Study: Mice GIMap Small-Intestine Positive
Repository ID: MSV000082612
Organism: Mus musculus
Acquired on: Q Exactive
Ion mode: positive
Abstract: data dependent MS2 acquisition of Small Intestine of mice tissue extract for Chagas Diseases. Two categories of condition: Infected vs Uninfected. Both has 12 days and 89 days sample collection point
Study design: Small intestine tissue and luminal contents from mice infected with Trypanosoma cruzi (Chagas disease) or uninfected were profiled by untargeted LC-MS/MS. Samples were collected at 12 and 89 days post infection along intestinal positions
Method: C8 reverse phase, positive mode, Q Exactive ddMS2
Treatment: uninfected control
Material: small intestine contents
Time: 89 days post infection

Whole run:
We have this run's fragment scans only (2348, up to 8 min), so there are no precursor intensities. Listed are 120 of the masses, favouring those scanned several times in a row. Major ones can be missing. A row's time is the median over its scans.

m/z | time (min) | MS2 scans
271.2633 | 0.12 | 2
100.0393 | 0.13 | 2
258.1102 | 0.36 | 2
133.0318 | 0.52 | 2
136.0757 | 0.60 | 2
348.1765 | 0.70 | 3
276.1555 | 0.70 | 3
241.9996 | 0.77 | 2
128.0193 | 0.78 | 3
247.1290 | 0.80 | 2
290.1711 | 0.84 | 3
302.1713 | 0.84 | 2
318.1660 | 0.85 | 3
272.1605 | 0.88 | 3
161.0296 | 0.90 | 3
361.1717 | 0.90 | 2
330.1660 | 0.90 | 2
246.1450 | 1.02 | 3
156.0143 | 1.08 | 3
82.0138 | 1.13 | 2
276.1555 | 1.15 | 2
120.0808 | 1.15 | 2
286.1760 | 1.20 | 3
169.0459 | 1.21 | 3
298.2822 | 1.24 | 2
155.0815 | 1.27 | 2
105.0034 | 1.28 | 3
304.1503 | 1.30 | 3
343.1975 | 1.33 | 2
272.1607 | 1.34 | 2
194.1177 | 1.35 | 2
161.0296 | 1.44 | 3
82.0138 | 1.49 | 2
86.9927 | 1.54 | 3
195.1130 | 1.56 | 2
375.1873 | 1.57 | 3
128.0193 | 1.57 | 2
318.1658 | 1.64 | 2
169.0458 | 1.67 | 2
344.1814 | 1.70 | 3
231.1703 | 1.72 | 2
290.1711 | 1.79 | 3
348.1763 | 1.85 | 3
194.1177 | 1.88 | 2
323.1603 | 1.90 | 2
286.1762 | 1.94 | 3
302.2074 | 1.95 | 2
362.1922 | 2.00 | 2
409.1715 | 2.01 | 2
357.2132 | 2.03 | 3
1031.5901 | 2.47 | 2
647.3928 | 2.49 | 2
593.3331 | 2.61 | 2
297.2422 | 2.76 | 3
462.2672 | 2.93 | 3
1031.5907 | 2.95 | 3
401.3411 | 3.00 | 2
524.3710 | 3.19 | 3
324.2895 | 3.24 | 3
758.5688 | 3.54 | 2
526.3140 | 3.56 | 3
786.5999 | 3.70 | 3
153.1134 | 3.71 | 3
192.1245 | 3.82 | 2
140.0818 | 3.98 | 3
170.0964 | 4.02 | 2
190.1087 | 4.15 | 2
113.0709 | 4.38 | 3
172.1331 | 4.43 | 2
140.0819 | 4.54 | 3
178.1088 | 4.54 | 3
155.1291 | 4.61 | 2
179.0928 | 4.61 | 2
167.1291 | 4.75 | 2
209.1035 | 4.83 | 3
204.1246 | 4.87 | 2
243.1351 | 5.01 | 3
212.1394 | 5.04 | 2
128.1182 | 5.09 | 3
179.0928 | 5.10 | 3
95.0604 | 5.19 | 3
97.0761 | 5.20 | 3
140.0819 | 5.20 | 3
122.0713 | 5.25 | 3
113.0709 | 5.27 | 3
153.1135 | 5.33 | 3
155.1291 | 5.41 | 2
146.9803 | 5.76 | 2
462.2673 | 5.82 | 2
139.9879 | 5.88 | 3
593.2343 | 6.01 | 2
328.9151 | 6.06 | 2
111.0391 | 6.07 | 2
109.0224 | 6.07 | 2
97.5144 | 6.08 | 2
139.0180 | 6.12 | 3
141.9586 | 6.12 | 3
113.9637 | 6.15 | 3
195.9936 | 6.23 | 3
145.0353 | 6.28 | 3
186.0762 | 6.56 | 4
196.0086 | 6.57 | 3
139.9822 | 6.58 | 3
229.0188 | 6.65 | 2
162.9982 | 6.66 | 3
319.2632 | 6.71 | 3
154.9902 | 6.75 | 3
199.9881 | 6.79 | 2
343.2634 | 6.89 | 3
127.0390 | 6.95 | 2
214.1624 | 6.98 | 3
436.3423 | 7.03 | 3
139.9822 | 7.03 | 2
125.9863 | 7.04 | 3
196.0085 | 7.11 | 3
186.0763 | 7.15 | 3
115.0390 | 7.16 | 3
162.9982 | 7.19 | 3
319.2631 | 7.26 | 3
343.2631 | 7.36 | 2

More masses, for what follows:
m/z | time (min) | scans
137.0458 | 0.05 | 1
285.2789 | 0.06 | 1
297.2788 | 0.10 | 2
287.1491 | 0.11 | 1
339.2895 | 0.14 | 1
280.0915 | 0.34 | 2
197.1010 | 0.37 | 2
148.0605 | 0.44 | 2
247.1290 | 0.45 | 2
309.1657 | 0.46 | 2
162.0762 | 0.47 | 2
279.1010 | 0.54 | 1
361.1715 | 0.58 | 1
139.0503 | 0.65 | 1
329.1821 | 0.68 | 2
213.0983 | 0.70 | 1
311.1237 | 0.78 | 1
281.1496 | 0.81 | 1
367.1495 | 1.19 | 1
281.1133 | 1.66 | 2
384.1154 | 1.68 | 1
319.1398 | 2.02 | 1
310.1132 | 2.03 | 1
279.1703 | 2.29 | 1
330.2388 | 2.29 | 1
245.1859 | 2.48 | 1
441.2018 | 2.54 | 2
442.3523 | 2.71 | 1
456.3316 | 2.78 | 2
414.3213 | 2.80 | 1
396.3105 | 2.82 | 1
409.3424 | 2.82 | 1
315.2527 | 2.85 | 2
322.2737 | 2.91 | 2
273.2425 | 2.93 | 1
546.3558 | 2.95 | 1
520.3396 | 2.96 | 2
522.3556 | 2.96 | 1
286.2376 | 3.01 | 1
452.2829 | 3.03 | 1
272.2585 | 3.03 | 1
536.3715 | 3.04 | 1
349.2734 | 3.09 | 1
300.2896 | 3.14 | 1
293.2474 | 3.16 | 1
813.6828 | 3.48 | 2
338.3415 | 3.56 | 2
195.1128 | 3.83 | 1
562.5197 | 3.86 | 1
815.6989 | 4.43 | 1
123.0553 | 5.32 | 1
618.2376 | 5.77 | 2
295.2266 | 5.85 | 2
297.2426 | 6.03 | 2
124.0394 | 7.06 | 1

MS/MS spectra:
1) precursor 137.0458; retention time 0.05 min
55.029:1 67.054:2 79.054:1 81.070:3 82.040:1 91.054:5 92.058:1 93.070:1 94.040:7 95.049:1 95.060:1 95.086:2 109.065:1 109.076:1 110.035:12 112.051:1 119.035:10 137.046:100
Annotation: [M+H]+ of C5H4N4O: Hypoxanthine, Oc1ncnc2nc[nH]c12.
Peak assignments:
55.029 = C2H3N2+ (C3H2N2O lost)
82.040 = C3H4N3+ (C2HNO lost)
94.040 = C4H4N3+ (HNCO lost)
110.035 = C4H4N3O+ (HCN lost)
119.035 = C5H3N4+ (H2O lost)
137.046 = precursor
Possible structures for C5H4N4O [M+H]+ (probability):
Hypoxanthine, Oc1ncnc2nc[nH]c12 (90%)
none of these (10%)

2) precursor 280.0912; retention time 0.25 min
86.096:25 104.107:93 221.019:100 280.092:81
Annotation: C8H20NO6P, seen as [M+Na]+. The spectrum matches Glycero-3-phosphocholine, C(C[N+](C)(C)C)OP(=O)([O-])OCC(O)CO (MSI level 2).
Peak assignments:
86.096 = C5H12N+ (C3H8NaO6P lost)
104.107 = C5H14NO+ choline
221.019 = C5H11NaO6P+ (C3H9N lost)
280.092 = precursor

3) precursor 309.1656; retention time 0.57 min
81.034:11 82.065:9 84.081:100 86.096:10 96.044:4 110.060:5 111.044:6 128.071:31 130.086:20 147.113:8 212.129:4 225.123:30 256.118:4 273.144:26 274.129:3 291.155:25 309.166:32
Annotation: Tentative: fructosyl-lysine (C12H24N2O7, [M+H]+), NC(CCCCNCC(=O)C(O)C(O)C(O)CO)C(=O)O, or a close isomer.
Peak assignments:
81.034 = C5H5O+
82.065 = C5H8N+
84.081 = C5H10N+
96.044 = C5H6NO+
110.060 = C6H8NO+
111.044 = C6H7O2+
128.071 = C6H10NO2+ (C6H15NO5 lost)
130.086 = C6H12NO2+ (C6H13NO5 lost)
147.113 = C6H15N2O2+ (C6H10O5 lost)
212.129 = C11H18NO3+
225.123 = C11H17N2O3+
273.144 = C12H21N2O5+ (2 H2O lost)
291.155 = C12H23N2O6+ (H2O lost)
309.166 = precursor

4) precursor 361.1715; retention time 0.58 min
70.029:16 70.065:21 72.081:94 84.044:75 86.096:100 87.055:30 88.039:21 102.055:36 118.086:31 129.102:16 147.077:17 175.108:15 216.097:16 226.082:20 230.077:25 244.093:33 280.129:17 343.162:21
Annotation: Tentatively Asp-Gln-Val, CC(C)C(NC(=O)C(CCC(N)=O)NC(=O)C(N)CC(=O)O)C(=O)O or a related isomer (C14H24N4O7, [M+H]+).
Peak assignments:
70.029 = C3H4NO+
70.065 = C4H8N+
72.081 = C4H10N+
84.044 = C4H6NO+
86.096 = C5H12N+
87.055 = C3H7N2O+
88.039 = C3H6NO2+
102.055 = C4H8NO2+
118.086 = C5H12NO2+
129.102 = C6H13N2O+
147.077 = C5H11N2O3+
175.108 = C7H15N2O3+ (C7H10N2O4 lost)
216.097 = C8H14N3O4+ (C6H11NO3 lost)
226.082 = C9H12N3O4+ (C5H13NO3 lost)
230.077 = C8H12N3O5+ (C6H13NO2 lost)
244.093 = C9H14N3O5+ (C5H11NO2 lost)
280.129 = C13H18N3O4+
343.162 = C14H23N4O6+ (H2O lost)

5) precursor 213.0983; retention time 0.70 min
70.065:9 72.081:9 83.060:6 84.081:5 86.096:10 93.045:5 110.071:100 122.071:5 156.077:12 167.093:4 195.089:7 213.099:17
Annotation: Tentatively Gly-his, NCC(=O)NC(Cc1cnc[nH]1)C(=O)O or a related isomer (C8H12N4O3, [M+H]+).
Peak assignments:
70.065 = C4H8N+ (C4H5N3O3 lost)
72.081 = C4H10N+ (C4H3N3O3 lost)
83.060 = C4H7N2+ (C4H6N2O3 lost)
84.081 = C5H10N+ (C3H3N3O3 lost)
86.096 = C5H12N+ (C3HN3O3 lost)
93.045 = C5H5N2+ (C3H8N2O3 lost)
110.071 = C5H8N3+ (C3H5NO3 lost)
122.071 = C6H8N3+ (C2H5NO3 lost)
156.077 = C6H10N3O2+ (C2H3NO lost)
195.089 = C8H11N4O2+ (H2O lost)
213.099 = precursor

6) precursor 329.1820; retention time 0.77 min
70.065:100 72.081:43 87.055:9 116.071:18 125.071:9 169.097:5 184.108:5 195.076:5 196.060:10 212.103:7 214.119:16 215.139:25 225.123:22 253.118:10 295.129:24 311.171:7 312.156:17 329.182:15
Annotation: Tentatively Asn-Pro-Val, CC(C)C(NC(=O)C1CCCN1C(=O)C(N)CC(N)=O)C(=O)O or a related isomer (C14H24N4O5, [M+H]+).
Peak assignments:
70.065 = C4H8N+
72.081 = C4H10N+
87.055 = C3H7N2O+
116.071 = C5H10NO2+
125.071 = C6H9N2O+
169.097 = C8H13N2O2+ (C6H12N2O3 lost)
184.108 = C8H14N3O2+ (C6H11NO3 lost)
195.076 = C9H11N2O3+ (C5H14N2O2 lost)
196.060 = C9H10NO4+ (C5H15N3O lost)
212.103 = C9H14N3O3+ (C5H11NO2 lost)
214.119 = C9H16N3O3+ (C5H9NO2 lost)
215.139 = C10H19N2O3+ (C4H6N2O2 lost)
225.123 = C11H17N2O3+ (C3H8N2O2 lost)
253.118 = C12H17N2O4+ (C2H8N2O lost)
311.171 = C14H23N4O4+ (H2O lost)
312.156 = C14H22N3O5+ (NH3 lost)
329.182 = precursor

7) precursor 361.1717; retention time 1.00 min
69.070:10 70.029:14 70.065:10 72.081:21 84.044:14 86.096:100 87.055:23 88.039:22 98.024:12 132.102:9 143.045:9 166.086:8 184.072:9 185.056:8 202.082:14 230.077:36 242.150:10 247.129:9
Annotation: Tentatively Asn-Asp-Ile, CCC(C)C(NC(=O)C(CC(=O)O)NC(=O)C(N)CC(N)=O)C(=O)O or a related isomer (C14H24N4O7, [M+H]+).
Peak assignments:
69.070 = C5H9+
70.029 = C3H4NO+
70.065 = C4H8N+
72.081 = C4H10N+
84.044 = C4H6NO+
86.096 = C5H12N+
87.055 = C3H7N2O+
88.039 = C3H6NO2+
98.024 = C4H4NO2+
132.102 = C6H14NO2+
143.045 = C5H7N2O3+
166.086 = C9H12NO2+ (C5H13N3O5 lost)
184.072 = C7H10N3O3+ (C7H15NO4 lost)
185.056 = C7H9N2O4+ (C7H16N2O3 lost)
202.082 = C7H12N3O4+ (C7H13NO3 lost)
230.077 = C8H12N3O5+ (C6H13NO2 lost)
242.150 = C11H20N3O3+ (C3H5NO4 lost)
247.129 = C10H19N2O5+ (C4H6N2O2 lost)
Possible structures for C14H24N4O7 [M+H]+ (probability):
Asn-Asp-Ile, CCC(C)C(NC(=O)C(CC(=O)O)NC(=O)C(N)CC(N)=O)C(=O)O (26%)
Asn-Asp-Leu, CC(C)CC(NC(=O)C(CC(=O)O)NC(=O)C(N)CC(N)=O)C(=O)O (5%)
none of these (69%)

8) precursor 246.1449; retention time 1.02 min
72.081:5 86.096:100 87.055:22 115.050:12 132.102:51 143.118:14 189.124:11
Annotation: Tentatively Gly-Gly-Leu, CC(C)CC(NC(=O)CNC(=O)CN)C(=O)O or a related isomer (C10H19N3O4, [M+H]+).
Peak assignments:
72.081 = C4H10N+ (C6H10N2O4 lost)
86.096 = C5H12N+ (C5H8N2O4 lost)
87.055 = C3H7N2O+ (C7H13NO3 lost)
115.050 = C4H7N2O2+ (C6H13NO2 lost)
132.102 = C6H14NO2+ (C4H6N2O2 lost)
143.118 = C7H15N2O+ (C3H5NO3 lost)
189.124 = C8H17N2O3+ (C2H3NO lost)

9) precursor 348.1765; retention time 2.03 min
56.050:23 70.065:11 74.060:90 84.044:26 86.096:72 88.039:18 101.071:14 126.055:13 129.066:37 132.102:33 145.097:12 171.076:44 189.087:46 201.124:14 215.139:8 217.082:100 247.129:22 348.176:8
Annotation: Tentatively Thr-Asp-Ile, CCC(C)C(NC(=O)C(CC(=O)O)NC(=O)C(N)C(C)O)C(=O)O or a related isomer (C14H25N3O7, [M+H]+).
Peak assignments:
56.050 = C3H6N+
70.065 = C4H8N+
74.060 = C3H8NO+
84.044 = C4H6NO+
86.096 = C5H12N+
88.039 = C3H6NO2+
101.071 = C4H9N2O+
126.055 = C6H8NO2+
129.066 = C5H9N2O2+
132.102 = C6H14NO2+
145.097 = C6H13N2O2+
171.076 = C7H11N2O3+ (C7H15NO4 lost)
189.087 = C7H13N2O4+ (C7H13NO3 lost)
201.124 = C9H17N2O3+ (C5H9NO4 lost)
215.139 = C10H19N2O3+ (C4H7NO4 lost)
217.082 = C8H13N2O5+ (C6H13NO2 lost)
247.129 = C10H19N2O5+ (C4H7NO2 lost)
348.176 = precursor
Possible structures for C14H25N3O7 [M+H]+ (probability):
Thr-Asp-Ile, CCC(C)C(NC(=O)C(CC(=O)O)NC(=O)C(N)C(C)O)C(=O)O (29%)
Thr-Asp-Leu, CC(C)CC(NC(=O)C(CC(=O)O)NC(=O)C(N)C(C)O)C(=O)O (10%)
none of these (61%)

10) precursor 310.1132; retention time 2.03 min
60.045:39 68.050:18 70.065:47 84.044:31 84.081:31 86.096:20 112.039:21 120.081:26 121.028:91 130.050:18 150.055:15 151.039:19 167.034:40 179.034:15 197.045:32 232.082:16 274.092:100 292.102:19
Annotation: Likely N-acetylneuraminate, CC(=O)NC1C(O)CC(O)(C(=O)O)OC1C(O)C(O)CO or a close isomer (C11H19NO9, [M+H]+). Likely class: Organooxygen compounds.
Peak assignments:
60.045 = C2H6NO+
68.050 = C4H6N+
70.065 = C4H8N+
84.044 = C4H6NO+
84.081 = C5H10N+
86.096 = C5H12N+
112.039 = C5H6NO2+ (C6H14O7 lost)
120.081 = C8H10N+
121.028 = C7H5O2+
130.050 = C5H8NO3+ (C6H12O6 lost)
150.055 = C8H8NO2+
151.039 = C8H7O3+
167.034 = C8H7O4+
179.034 = C9H7O4+
197.045 = C9H9O5+
232.082 = C9H14NO6+ (C2H6O3 lost)
274.092 = C11H16NO7+ (2 H2O lost)
292.102 = C11H18NO8+ (H2O lost)
Possible structures for C11H19NO9 [M+H]+ (probability):
N-acetylneuraminate, CC(=O)NC1C(O)CC(O)(C(=O)O)OC1C(O)C(O)CO (48%)
Aceneuramic acid, CC(=O)NC(C(O)CC(=O)C(=O)O)C(O)C(O)C(O)CO (6%)
none of these (46%)

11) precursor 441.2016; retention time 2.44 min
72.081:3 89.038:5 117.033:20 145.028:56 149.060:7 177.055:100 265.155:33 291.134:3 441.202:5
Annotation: C24H28N2O6, [M+H]+: Diferuloyl putrescine or an isomer (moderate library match). c1(OC)cc(C=CC(=O)NCCCCNC(=O)C=Cc2ccc(O)c(OC)c2)ccc1O.
Peak assignments:
117.033 = C8H5O+
145.028 = C9H5O2+
149.060 = C9H9O2+
177.055 = C10H9O3+
265.155 = C14H21N2O3+ (C10H8O3 lost)
291.134 = C15H19N2O4+ (C9H10O2 lost)
441.202 = precursor

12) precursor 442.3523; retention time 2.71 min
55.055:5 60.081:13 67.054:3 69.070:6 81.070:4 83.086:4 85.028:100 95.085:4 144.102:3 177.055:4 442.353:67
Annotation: [M+H]+ of CAR 18:1;O, C25H47NO5 (rule-based lipid annotation). The places of the oxygens and of any double bond are not determined.
Peak assignments:
55.055 = C4H7+
60.081 = C3H10N+
69.070 = C5H9+
81.070 = C6H9+
85.028 = C4H5O2+
95.085 = C7H11+
177.055 = C10H9O3+
442.353 = precursor

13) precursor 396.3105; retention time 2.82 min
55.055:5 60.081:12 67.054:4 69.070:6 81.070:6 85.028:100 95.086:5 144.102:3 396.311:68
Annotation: Lipid: CAR 16:2 (C23H41NO4, [M+H]+). Double-bond position and branching are not determined.
Peak assignments:
55.055 = C4H7+
60.081 = C3H10N+
69.070 = C5H9+
81.070 = C6H9+
85.028 = C4H5O2+
95.086 = C7H11+
396.311 = precursor

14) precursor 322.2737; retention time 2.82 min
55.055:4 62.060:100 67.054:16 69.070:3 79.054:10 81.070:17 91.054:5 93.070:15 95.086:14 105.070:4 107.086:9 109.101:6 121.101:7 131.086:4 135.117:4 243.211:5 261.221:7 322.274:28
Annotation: Tentatively the lipid NAE 18:3 (C20H35NO2, [M+H]+).
Peak assignments:
55.055 = C4H7+
62.060 = C2H8NO+
67.054 = C5H7+
79.054 = C6H7+
81.070 = C6H9+
91.054 = C7H7+
93.070 = C7H9+
95.086 = C7H11+
107.086 = C8H11+
109.101 = C8H13+
121.101 = C9H13+
243.211 = C18H27+
261.221 = C18H29O+ (C2H7NO lost)
322.274 = precursor

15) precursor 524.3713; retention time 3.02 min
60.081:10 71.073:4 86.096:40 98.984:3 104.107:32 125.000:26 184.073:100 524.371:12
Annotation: lysophosphatidylcholine; LPC 18:0; C26H54NO7P; [M+H]+.
Peak assignments:
60.081 = C3H10N+
86.096 = C5H12N+
104.107 = C5H14NO+
125.000 = C2H6O4P+
184.073 = C5H15NO4P+
524.371 = precursor

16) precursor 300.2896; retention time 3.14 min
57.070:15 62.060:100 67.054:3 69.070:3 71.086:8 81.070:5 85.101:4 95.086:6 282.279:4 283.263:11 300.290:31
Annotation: Palmitoylethanolamide, C18H37NO2, [M+H]+, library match (level 2). SMILES CCCCCCCCCCCCCCCC(=O)NCCO Lipid shorthand: NAE 16:0. The spectrum does not place double bonds or branches.
Peak assignments:
57.070 = C4H9+
62.060 = C2H8NO+
67.054 = C5H7+
69.070 = C5H9+
71.086 = C5H11+
81.070 = C6H9+
85.101 = C6H13+
95.086 = C7H11+
282.279 = C18H36NO+ (H2O lost)
283.263 = C18H35O2+ (NH3 lost)
300.290 = precursor

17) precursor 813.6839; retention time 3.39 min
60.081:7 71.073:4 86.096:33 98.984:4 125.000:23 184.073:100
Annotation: [M+H]+ of SM 42:2;O2, C47H93N2O6P (rule-based lipid annotation).
Peak assignments:
60.081 = C3H10N+
86.096 = C5H12N+
125.000 = C2H6O4P+
184.073 = C5H15NO4P+

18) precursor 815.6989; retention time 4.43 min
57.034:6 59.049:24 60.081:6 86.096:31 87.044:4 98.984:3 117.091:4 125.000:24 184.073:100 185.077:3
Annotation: SM 42:1;O2, C47H95N2O6P, [M+H]+; sphingomyelin by its class-specific fragments. Only the total of carbons and double bonds is known.
Peak assignments:
57.034 = C3H5O+
59.049 = C3H7O+
60.081 = C3H10N+
86.096 = C5H12N+
125.000 = C2H6O4P+
184.073 = C5H15NO4P+

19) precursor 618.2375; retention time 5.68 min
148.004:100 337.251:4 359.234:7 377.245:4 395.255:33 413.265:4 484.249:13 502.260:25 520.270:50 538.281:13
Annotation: Tentatively 3-Sulfocholyltaurine, CC(CCC(=O)NCCS(=O)(=O)O)C1CCC2C3C(O)CC4CC(OS(=O)(=O)O)CCC4(C)C3CC(O)C12C or a related isomer (C26H45NO10S2, [M+Na]+).
Peak assignments:
484.249 = C25H40O7S+•
502.260 = C25H42O8S+•
520.270 = C26H43NNaO6S+ (H2O4S lost)
538.281 = C26H45NNaO7S+ (SO3 lost)
Possible structures for C26H45NO10S2 [M+Na]+ (probability):
3-Sulfocholyltaurine, CC(CCC(=O)NCCS(=O)(=O)O)C1CCC2C3C(O)CC4CC(OS(=O)(=O)O)CCC4(C)C3CC(O)C12C (14%)
CC(CCC(=O)NCCS(=O)(=O)O)C1CCC2C3C(OS(=O)(=O)O)CC4CC(O)CCC4(C)C3CC(O)C12C (9%)
CC(CCC(=O)NCCS(=O)(=O)O)C1CCC2C3C(OS(=O)(=O)O)C(O)C4CC(O)CCC4(C)C3CCC12C (7%)
none of these (70%)

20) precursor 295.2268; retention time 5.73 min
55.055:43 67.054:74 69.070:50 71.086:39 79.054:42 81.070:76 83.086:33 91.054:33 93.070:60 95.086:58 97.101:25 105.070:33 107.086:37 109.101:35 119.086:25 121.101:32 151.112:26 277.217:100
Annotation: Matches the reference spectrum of FA 18:3;O: C18H30O3, ion [M+H]+.
Peak assignments:
55.055 = C4H7+
67.054 = C5H7+
69.070 = C5H9+
71.086 = C5H11+
79.054 = C6H7+
81.070 = C6H9+
83.086 = C6H11+
91.054 = C7H7+
93.070 = C7H9+
95.086 = C7H11+
97.101 = C7H13+ (C11H18O3 lost)
105.070 = C8H9+ (C10H22O3 lost)
107.086 = C8H11+ (C10H20O3 lost)
109.101 = C8H13+ (C10H18O3 lost)
119.086 = C9H11+ (C9H20O3 lost)
121.101 = C9H13+ (C9H18O3 lost)
151.112 = C10H15O+ (C8H16O2 lost)
277.217 = C18H29O2+ (H2O lost)

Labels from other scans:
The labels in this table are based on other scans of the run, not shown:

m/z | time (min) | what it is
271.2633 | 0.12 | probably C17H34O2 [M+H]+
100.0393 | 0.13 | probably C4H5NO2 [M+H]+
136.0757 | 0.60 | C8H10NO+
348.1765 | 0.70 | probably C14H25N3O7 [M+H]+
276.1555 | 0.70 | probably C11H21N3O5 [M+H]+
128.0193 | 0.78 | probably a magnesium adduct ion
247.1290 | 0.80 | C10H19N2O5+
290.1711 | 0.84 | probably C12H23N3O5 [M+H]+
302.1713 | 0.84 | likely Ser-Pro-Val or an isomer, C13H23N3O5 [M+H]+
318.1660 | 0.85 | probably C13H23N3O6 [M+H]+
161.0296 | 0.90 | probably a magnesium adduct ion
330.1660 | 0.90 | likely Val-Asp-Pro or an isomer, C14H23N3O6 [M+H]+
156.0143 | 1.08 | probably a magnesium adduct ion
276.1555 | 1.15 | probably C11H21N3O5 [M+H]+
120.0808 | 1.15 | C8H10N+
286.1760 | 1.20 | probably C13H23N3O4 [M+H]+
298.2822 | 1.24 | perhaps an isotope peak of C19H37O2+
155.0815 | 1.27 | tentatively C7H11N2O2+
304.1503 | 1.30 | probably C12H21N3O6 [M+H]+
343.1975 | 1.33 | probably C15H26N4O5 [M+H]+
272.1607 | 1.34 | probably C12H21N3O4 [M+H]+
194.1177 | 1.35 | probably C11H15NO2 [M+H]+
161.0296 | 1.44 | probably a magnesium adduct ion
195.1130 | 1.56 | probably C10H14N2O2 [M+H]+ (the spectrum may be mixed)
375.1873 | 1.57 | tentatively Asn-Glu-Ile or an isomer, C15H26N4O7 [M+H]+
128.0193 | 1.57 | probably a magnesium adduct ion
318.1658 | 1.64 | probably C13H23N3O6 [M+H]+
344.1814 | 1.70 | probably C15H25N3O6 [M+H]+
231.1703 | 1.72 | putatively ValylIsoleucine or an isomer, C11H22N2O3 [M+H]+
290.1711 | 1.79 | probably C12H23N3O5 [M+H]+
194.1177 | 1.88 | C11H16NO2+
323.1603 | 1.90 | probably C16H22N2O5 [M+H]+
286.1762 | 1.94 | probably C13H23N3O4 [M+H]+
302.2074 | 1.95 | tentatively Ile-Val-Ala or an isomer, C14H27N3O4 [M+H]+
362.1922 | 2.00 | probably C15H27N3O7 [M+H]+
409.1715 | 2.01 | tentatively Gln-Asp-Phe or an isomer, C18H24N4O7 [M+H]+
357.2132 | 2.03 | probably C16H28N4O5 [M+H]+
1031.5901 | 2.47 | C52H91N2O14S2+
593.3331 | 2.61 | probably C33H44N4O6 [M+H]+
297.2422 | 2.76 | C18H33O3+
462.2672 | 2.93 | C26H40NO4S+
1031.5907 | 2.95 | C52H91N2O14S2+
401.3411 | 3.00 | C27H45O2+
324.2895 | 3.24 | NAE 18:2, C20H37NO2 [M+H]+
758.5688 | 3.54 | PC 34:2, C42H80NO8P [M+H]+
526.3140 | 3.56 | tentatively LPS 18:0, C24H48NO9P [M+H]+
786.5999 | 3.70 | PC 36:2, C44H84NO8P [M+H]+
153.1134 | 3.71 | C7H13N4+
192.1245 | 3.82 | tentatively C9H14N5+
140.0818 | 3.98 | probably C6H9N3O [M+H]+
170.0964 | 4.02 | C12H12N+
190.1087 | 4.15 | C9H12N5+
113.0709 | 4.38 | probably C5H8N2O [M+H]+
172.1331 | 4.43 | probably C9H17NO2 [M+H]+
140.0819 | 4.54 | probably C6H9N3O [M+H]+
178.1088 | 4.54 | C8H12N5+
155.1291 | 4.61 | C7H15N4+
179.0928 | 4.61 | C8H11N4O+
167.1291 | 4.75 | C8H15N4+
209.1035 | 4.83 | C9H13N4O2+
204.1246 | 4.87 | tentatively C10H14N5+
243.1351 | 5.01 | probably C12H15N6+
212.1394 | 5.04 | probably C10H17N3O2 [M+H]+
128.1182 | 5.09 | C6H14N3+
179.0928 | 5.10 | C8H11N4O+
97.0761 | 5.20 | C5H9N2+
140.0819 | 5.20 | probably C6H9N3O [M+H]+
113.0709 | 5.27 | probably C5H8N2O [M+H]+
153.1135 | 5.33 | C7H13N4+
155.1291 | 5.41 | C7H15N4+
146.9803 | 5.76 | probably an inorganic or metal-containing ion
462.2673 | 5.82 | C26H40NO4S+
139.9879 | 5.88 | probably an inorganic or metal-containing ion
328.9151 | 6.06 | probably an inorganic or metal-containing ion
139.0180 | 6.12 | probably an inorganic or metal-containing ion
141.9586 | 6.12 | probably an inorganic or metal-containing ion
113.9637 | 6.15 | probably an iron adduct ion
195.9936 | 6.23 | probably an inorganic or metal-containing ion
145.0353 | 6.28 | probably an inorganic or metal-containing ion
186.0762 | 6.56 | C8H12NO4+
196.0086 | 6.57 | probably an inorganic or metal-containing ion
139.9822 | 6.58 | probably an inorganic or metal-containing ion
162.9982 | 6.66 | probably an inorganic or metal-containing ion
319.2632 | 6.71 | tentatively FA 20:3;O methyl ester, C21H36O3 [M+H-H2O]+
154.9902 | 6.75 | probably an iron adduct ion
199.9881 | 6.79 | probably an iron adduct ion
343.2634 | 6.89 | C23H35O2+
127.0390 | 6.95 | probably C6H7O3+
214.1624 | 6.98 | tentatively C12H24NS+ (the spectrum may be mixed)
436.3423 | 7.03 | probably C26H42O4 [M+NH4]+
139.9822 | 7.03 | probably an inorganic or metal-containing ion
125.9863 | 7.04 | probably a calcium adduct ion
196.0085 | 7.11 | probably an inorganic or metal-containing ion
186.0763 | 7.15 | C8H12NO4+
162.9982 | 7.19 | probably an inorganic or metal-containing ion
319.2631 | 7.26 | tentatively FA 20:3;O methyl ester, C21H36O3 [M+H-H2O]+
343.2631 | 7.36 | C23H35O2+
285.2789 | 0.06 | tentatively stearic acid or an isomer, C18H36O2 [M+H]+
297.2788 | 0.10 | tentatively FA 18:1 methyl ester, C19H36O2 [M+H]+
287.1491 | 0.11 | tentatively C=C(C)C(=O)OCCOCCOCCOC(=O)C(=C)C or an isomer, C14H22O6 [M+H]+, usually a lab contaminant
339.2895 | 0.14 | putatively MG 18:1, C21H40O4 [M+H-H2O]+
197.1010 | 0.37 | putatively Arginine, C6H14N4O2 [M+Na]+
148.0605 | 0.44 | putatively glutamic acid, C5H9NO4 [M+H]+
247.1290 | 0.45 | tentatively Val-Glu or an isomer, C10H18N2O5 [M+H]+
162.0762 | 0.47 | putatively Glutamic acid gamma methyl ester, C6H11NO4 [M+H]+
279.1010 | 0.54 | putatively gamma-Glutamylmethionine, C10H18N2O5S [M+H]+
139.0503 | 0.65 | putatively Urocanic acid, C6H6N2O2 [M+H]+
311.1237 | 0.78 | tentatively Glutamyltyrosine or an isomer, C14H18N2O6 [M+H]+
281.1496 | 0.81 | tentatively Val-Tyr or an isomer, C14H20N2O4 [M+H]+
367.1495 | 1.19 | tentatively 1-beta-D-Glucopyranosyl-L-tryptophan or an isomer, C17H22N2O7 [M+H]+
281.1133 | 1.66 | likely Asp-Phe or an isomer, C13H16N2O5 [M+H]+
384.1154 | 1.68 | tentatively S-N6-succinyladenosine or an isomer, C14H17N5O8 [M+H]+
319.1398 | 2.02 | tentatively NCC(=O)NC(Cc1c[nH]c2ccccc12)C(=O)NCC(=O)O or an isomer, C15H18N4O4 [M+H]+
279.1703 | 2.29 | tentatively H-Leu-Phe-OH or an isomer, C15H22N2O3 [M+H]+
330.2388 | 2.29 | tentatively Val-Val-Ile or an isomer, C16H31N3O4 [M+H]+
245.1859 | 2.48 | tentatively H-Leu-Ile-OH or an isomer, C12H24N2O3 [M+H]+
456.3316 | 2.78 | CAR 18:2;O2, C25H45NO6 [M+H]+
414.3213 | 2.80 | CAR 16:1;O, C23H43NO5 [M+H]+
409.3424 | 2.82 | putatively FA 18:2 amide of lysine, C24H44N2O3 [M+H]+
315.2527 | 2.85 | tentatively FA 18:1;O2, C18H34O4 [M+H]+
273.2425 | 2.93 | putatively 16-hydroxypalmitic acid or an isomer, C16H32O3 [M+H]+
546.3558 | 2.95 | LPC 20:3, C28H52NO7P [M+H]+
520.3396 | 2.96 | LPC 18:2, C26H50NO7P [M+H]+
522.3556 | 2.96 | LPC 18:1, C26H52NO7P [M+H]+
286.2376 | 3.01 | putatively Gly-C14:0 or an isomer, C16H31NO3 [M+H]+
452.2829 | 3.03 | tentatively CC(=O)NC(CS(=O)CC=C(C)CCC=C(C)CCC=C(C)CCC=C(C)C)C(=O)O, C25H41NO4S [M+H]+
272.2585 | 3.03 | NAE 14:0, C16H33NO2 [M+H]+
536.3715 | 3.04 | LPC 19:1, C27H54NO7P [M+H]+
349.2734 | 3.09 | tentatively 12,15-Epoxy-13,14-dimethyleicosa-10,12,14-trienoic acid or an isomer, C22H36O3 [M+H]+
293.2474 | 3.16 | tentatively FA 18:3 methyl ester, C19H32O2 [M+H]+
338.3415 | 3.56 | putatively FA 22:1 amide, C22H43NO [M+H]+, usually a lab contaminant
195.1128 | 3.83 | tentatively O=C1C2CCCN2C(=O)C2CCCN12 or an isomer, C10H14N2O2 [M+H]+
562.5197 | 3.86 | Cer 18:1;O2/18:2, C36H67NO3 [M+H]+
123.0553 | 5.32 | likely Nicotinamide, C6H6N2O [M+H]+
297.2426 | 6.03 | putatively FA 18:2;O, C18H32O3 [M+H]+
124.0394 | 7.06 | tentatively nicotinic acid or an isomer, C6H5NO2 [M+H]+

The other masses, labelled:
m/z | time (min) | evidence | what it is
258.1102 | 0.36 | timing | probably [M+H]+ of the molecule that gives 280.0915 (putatively Glycero-3-phosphocholine)
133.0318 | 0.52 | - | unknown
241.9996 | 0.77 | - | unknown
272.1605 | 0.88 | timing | probably [M+H-H2O]+ of the molecule that gives 290.1711 (C12H23N3O5)
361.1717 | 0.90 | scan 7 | tentatively Asn-Asp-Ile or an isomer, C14H24N4O7 [M+H]+
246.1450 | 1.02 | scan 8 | tentatively Gly-Gly-Leu or an isomer, C10H19N3O4 [M+H]+
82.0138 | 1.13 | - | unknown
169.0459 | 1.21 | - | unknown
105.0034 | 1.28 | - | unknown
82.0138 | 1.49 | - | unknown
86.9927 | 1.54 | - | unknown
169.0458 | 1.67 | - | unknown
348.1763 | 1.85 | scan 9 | tentatively Thr-Asp-Ile or an isomer, C14H25N3O7 [M+H]+
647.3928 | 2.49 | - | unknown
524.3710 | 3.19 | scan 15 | LPC 18:0, C26H54NO7P [M+H]+
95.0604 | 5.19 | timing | probably [M+H-H2O]+ of the molecule that gives 113.0709 (C5H8N2O)
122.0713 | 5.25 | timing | probably [M+H-H2O]+ of the molecule that gives 140.0819 (C6H9N3O)
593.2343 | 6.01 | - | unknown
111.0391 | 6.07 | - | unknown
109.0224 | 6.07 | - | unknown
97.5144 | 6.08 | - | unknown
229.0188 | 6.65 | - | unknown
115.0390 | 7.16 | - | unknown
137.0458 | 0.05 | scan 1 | Hypoxanthine, C5H4N4O [M+H]+
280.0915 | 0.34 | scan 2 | putatively Glycero-3-phosphocholine, C8H20NO6P [M+Na]+
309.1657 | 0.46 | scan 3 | tentatively fructosyl-lysine or an isomer, C12H24N2O7 [M+H]+
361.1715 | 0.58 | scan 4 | tentatively Asp-Gln-Val or an isomer, C14H24N4O7 [M+H]+
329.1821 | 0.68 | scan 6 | tentatively Asn-Pro-Val or an isomer, C14H24N4O5 [M+H]+
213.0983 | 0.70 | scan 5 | tentatively Gly-his or an isomer, C8H12N4O3 [M+H]+
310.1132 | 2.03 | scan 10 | likely N-acetylneuraminate or an isomer, C11H19NO9 [M+H]+
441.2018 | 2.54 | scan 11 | tentatively Diferuloyl putrescine or an isomer, C24H28N2O6 [M+H]+
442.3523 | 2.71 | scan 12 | CAR 18:1;O, C25H47NO5 [M+H]+
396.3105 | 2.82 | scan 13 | CAR 16:2, C23H41NO4 [M+H]+
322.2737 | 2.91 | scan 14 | tentatively NAE 18:3, C20H35NO2 [M+H]+
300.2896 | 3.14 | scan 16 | putatively Palmitoylethanolamide or an isomer, C18H37NO2 [M+H]+
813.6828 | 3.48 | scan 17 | SM 42:2;O2, C47H93N2O6P [M+H]+
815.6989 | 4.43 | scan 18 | SM 42:1;O2, C47H95N2O6P [M+H]+
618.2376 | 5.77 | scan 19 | tentatively 3-Sulfocholyltaurine or an isomer, C26H45NO10S2 [M+Na]+
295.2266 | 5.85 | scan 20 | putatively FA 18:3;O, C18H30O3 [M+H]+

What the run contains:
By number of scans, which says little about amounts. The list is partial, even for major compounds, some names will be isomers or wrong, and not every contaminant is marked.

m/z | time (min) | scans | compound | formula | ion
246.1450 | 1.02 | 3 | tentatively Gly-Gly-Leu or an isomer | C10H19N3O4 | [M+H]+
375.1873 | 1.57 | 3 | tentatively Asn-Glu-Ile or an isomer | C15H26N4O7 | [M+H]+
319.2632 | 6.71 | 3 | tentatively FA 20:3;O methyl ester | C21H36O3 | [M+H-H2O]+
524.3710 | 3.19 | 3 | LPC 18:0 | C26H54NO7P | [M+H]+
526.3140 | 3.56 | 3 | tentatively LPS 18:0 | C24H48NO9P | [M+H]+
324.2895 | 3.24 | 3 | NAE 18:2 | C20H37NO2 | [M+H]+
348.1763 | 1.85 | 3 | tentatively Thr-Asp-Ile or an isomer | C14H25N3O7 | [M+H]+
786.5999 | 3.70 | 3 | PC 36:2 | C44H84NO8P | [M+H]+
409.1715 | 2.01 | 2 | tentatively Gln-Asp-Phe or an isomer | C18H24N4O7 | [M+H]+
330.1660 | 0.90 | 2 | likely Val-Asp-Pro or an isomer | C14H23N3O6 | [M+H]+
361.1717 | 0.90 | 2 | tentatively Asn-Asp-Ile or an isomer | C14H24N4O7 | [M+H]+
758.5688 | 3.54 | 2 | PC 34:2 | C42H80NO8P | [M+H]+
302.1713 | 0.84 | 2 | likely Ser-Pro-Val or an isomer | C13H23N3O5 | [M+H]+
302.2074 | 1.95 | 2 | tentatively Ile-Val-Ala or an isomer | C14H27N3O4 | [M+H]+
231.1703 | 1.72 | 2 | putatively ValylIsoleucine or an isomer | C11H22N2O3 | [M+H]+
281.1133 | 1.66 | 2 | likely Asp-Phe or an isomer | C13H16N2O5 | [M+H]+
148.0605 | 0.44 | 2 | putatively glutamic acid | C5H9NO4 | [M+H]+
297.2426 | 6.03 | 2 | putatively FA 18:2;O | C18H32O3 | [M+H]+
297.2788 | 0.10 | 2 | tentatively FA 18:1 methyl ester | C19H36O2 | [M+H]+
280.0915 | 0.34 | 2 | putatively Glycero-3-phosphocholine | C8H20NO6P | [M+Na]+
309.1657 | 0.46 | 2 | tentatively fructosyl-lysine or an isomer | C12H24N2O7 | [M+H]+
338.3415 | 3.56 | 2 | putatively FA 22:1 amide, usually a lab contaminant | C22H43NO | [M+H]+
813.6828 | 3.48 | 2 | SM 42:2;O2 | C47H93N2O6P | [M+H]+
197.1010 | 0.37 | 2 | putatively Arginine | C6H14N4O2 | [M+Na]+
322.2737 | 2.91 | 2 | tentatively NAE 18:3 | C20H35NO2 | [M+H]+
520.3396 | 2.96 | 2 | LPC 18:2 | C26H50NO7P | [M+H]+
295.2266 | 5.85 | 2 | putatively FA 18:3;O | C18H30O3 | [M+H]+
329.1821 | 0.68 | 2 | tentatively Asn-Pro-Val or an isomer | C14H24N4O5 | [M+H]+
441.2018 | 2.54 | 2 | tentatively Diferuloyl putrescine or an isomer | C24H28N2O6 | [M+H]+
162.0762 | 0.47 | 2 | putatively Glutamic acid gamma methyl ester | C6H11NO4 | [M+H]+
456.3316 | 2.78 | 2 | CAR 18:2;O2 | C25H45NO6 | [M+H]+
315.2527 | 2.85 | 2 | tentatively FA 18:1;O2 | C18H34O4 | [M+H]+
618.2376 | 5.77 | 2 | tentatively 3-Sulfocholyltaurine or an isomer | C26H45NO10S2 | [M+Na]+
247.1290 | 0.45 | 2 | tentatively Val-Glu or an isomer | C10H18N2O5 | [M+H]+
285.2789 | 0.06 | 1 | tentatively stearic acid or an isomer | C18H36O2 | [M+H]+
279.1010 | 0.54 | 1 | putatively gamma-Glutamylmethionine | C10H18N2O5S | [M+H]+
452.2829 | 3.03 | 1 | tentatively CC(=O)NC(CS(=O)CC=C(C)CCC=C(C)CCC=C(C)CCC=C(C)C)C(=O)O | C25H41NO4S | [M+H]+
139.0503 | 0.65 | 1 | putatively Urocanic acid | C6H6N2O2 | [M+H]+
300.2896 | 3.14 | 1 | putatively Palmitoylethanolamide or an isomer | C18H37NO2 | [M+H]+
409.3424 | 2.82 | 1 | putatively FA 18:2 amide of lysine | C24H44N2O3 | [M+H]+
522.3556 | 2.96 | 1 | LPC 18:1 | C26H52NO7P | [M+H]+
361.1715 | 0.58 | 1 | tentatively Asp-Gln-Val or an isomer | C14H24N4O7 | [M+H]+
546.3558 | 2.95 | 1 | LPC 20:3 | C28H52NO7P | [M+H]+
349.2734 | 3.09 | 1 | tentatively 12,15-Epoxy-13,14-dimethyleicosa-10,12,14-trienoic acid or an isomer | C22H36O3 | [M+H]+
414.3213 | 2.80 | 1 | CAR 16:1;O | C23H43NO5 | [M+H]+
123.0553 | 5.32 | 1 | likely Nicotinamide | C6H6N2O | [M+H]+
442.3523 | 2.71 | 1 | CAR 18:1;O | C25H47NO5 | [M+H]+
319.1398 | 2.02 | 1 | tentatively NCC(=O)NC(Cc1c[nH]c2ccccc12)C(=O)NCC(=O)O or an isomer | C15H18N4O4 | [M+H]+
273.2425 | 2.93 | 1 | putatively 16-hydroxypalmitic acid or an isomer | C16H32O3 | [M+H]+
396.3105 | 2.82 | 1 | CAR 16:2 | C23H41NO4 | [M+H]+
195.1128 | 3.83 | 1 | tentatively O=C1C2CCCN2C(=O)C2CCCN12 or an isomer | C10H14N2O2 | [M+H]+
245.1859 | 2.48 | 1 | tentatively H-Leu-Ile-OH or an isomer | C12H24N2O3 | [M+H]+
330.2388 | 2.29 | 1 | tentatively Val-Val-Ile or an isomer | C16H31N3O4 | [M+H]+
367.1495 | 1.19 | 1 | tentatively 1-beta-D-Glucopyranosyl-L-tryptophan or an isomer | C17H22N2O7 | [M+H]+
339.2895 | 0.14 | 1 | putatively MG 18:1 | C21H40O4 | [M+H-H2O]+
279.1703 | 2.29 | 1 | tentatively H-Leu-Phe-OH or an isomer | C15H22N2O3 | [M+H]+
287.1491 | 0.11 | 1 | tentatively C=C(C)C(=O)OCCOCCOCCOC(=O)C(=C)C or an isomer, usually a lab contaminant | C14H22O6 | [M+H]+
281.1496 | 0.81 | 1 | tentatively Val-Tyr or an isomer | C14H20N2O4 | [M+H]+
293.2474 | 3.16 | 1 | tentatively FA 18:3 methyl ester | C19H32O2 | [M+H]+
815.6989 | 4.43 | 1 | SM 42:1;O2 | C47H95N2O6P | [M+H]+
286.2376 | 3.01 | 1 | putatively Gly-C14:0 or an isomer | C16H31NO3 | [M+H]+
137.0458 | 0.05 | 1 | Hypoxanthine | C5H4N4O | [M+H]+
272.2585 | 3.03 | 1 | NAE 14:0 | C16H33NO2 | [M+H]+
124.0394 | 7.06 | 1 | tentatively nicotinic acid or an isomer | C6H5NO2 | [M+H]+
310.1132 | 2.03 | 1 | likely N-acetylneuraminate or an isomer | C11H19NO9 | [M+H]+
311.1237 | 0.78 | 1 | tentatively Glutamyltyrosine or an isomer | C14H18N2O6 | [M+H]+
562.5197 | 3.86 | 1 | Cer 18:1;O2/18:2 | C36H67NO3 | [M+H]+
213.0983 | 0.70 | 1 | tentatively Gly-his or an isomer | C8H12N4O3 | [M+H]+
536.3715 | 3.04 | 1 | LPC 19:1 | C27H54NO7P | [M+H]+
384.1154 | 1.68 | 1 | tentatively S-N6-succinyladenosine or an isomer | C14H17N5O8 | [M+H]+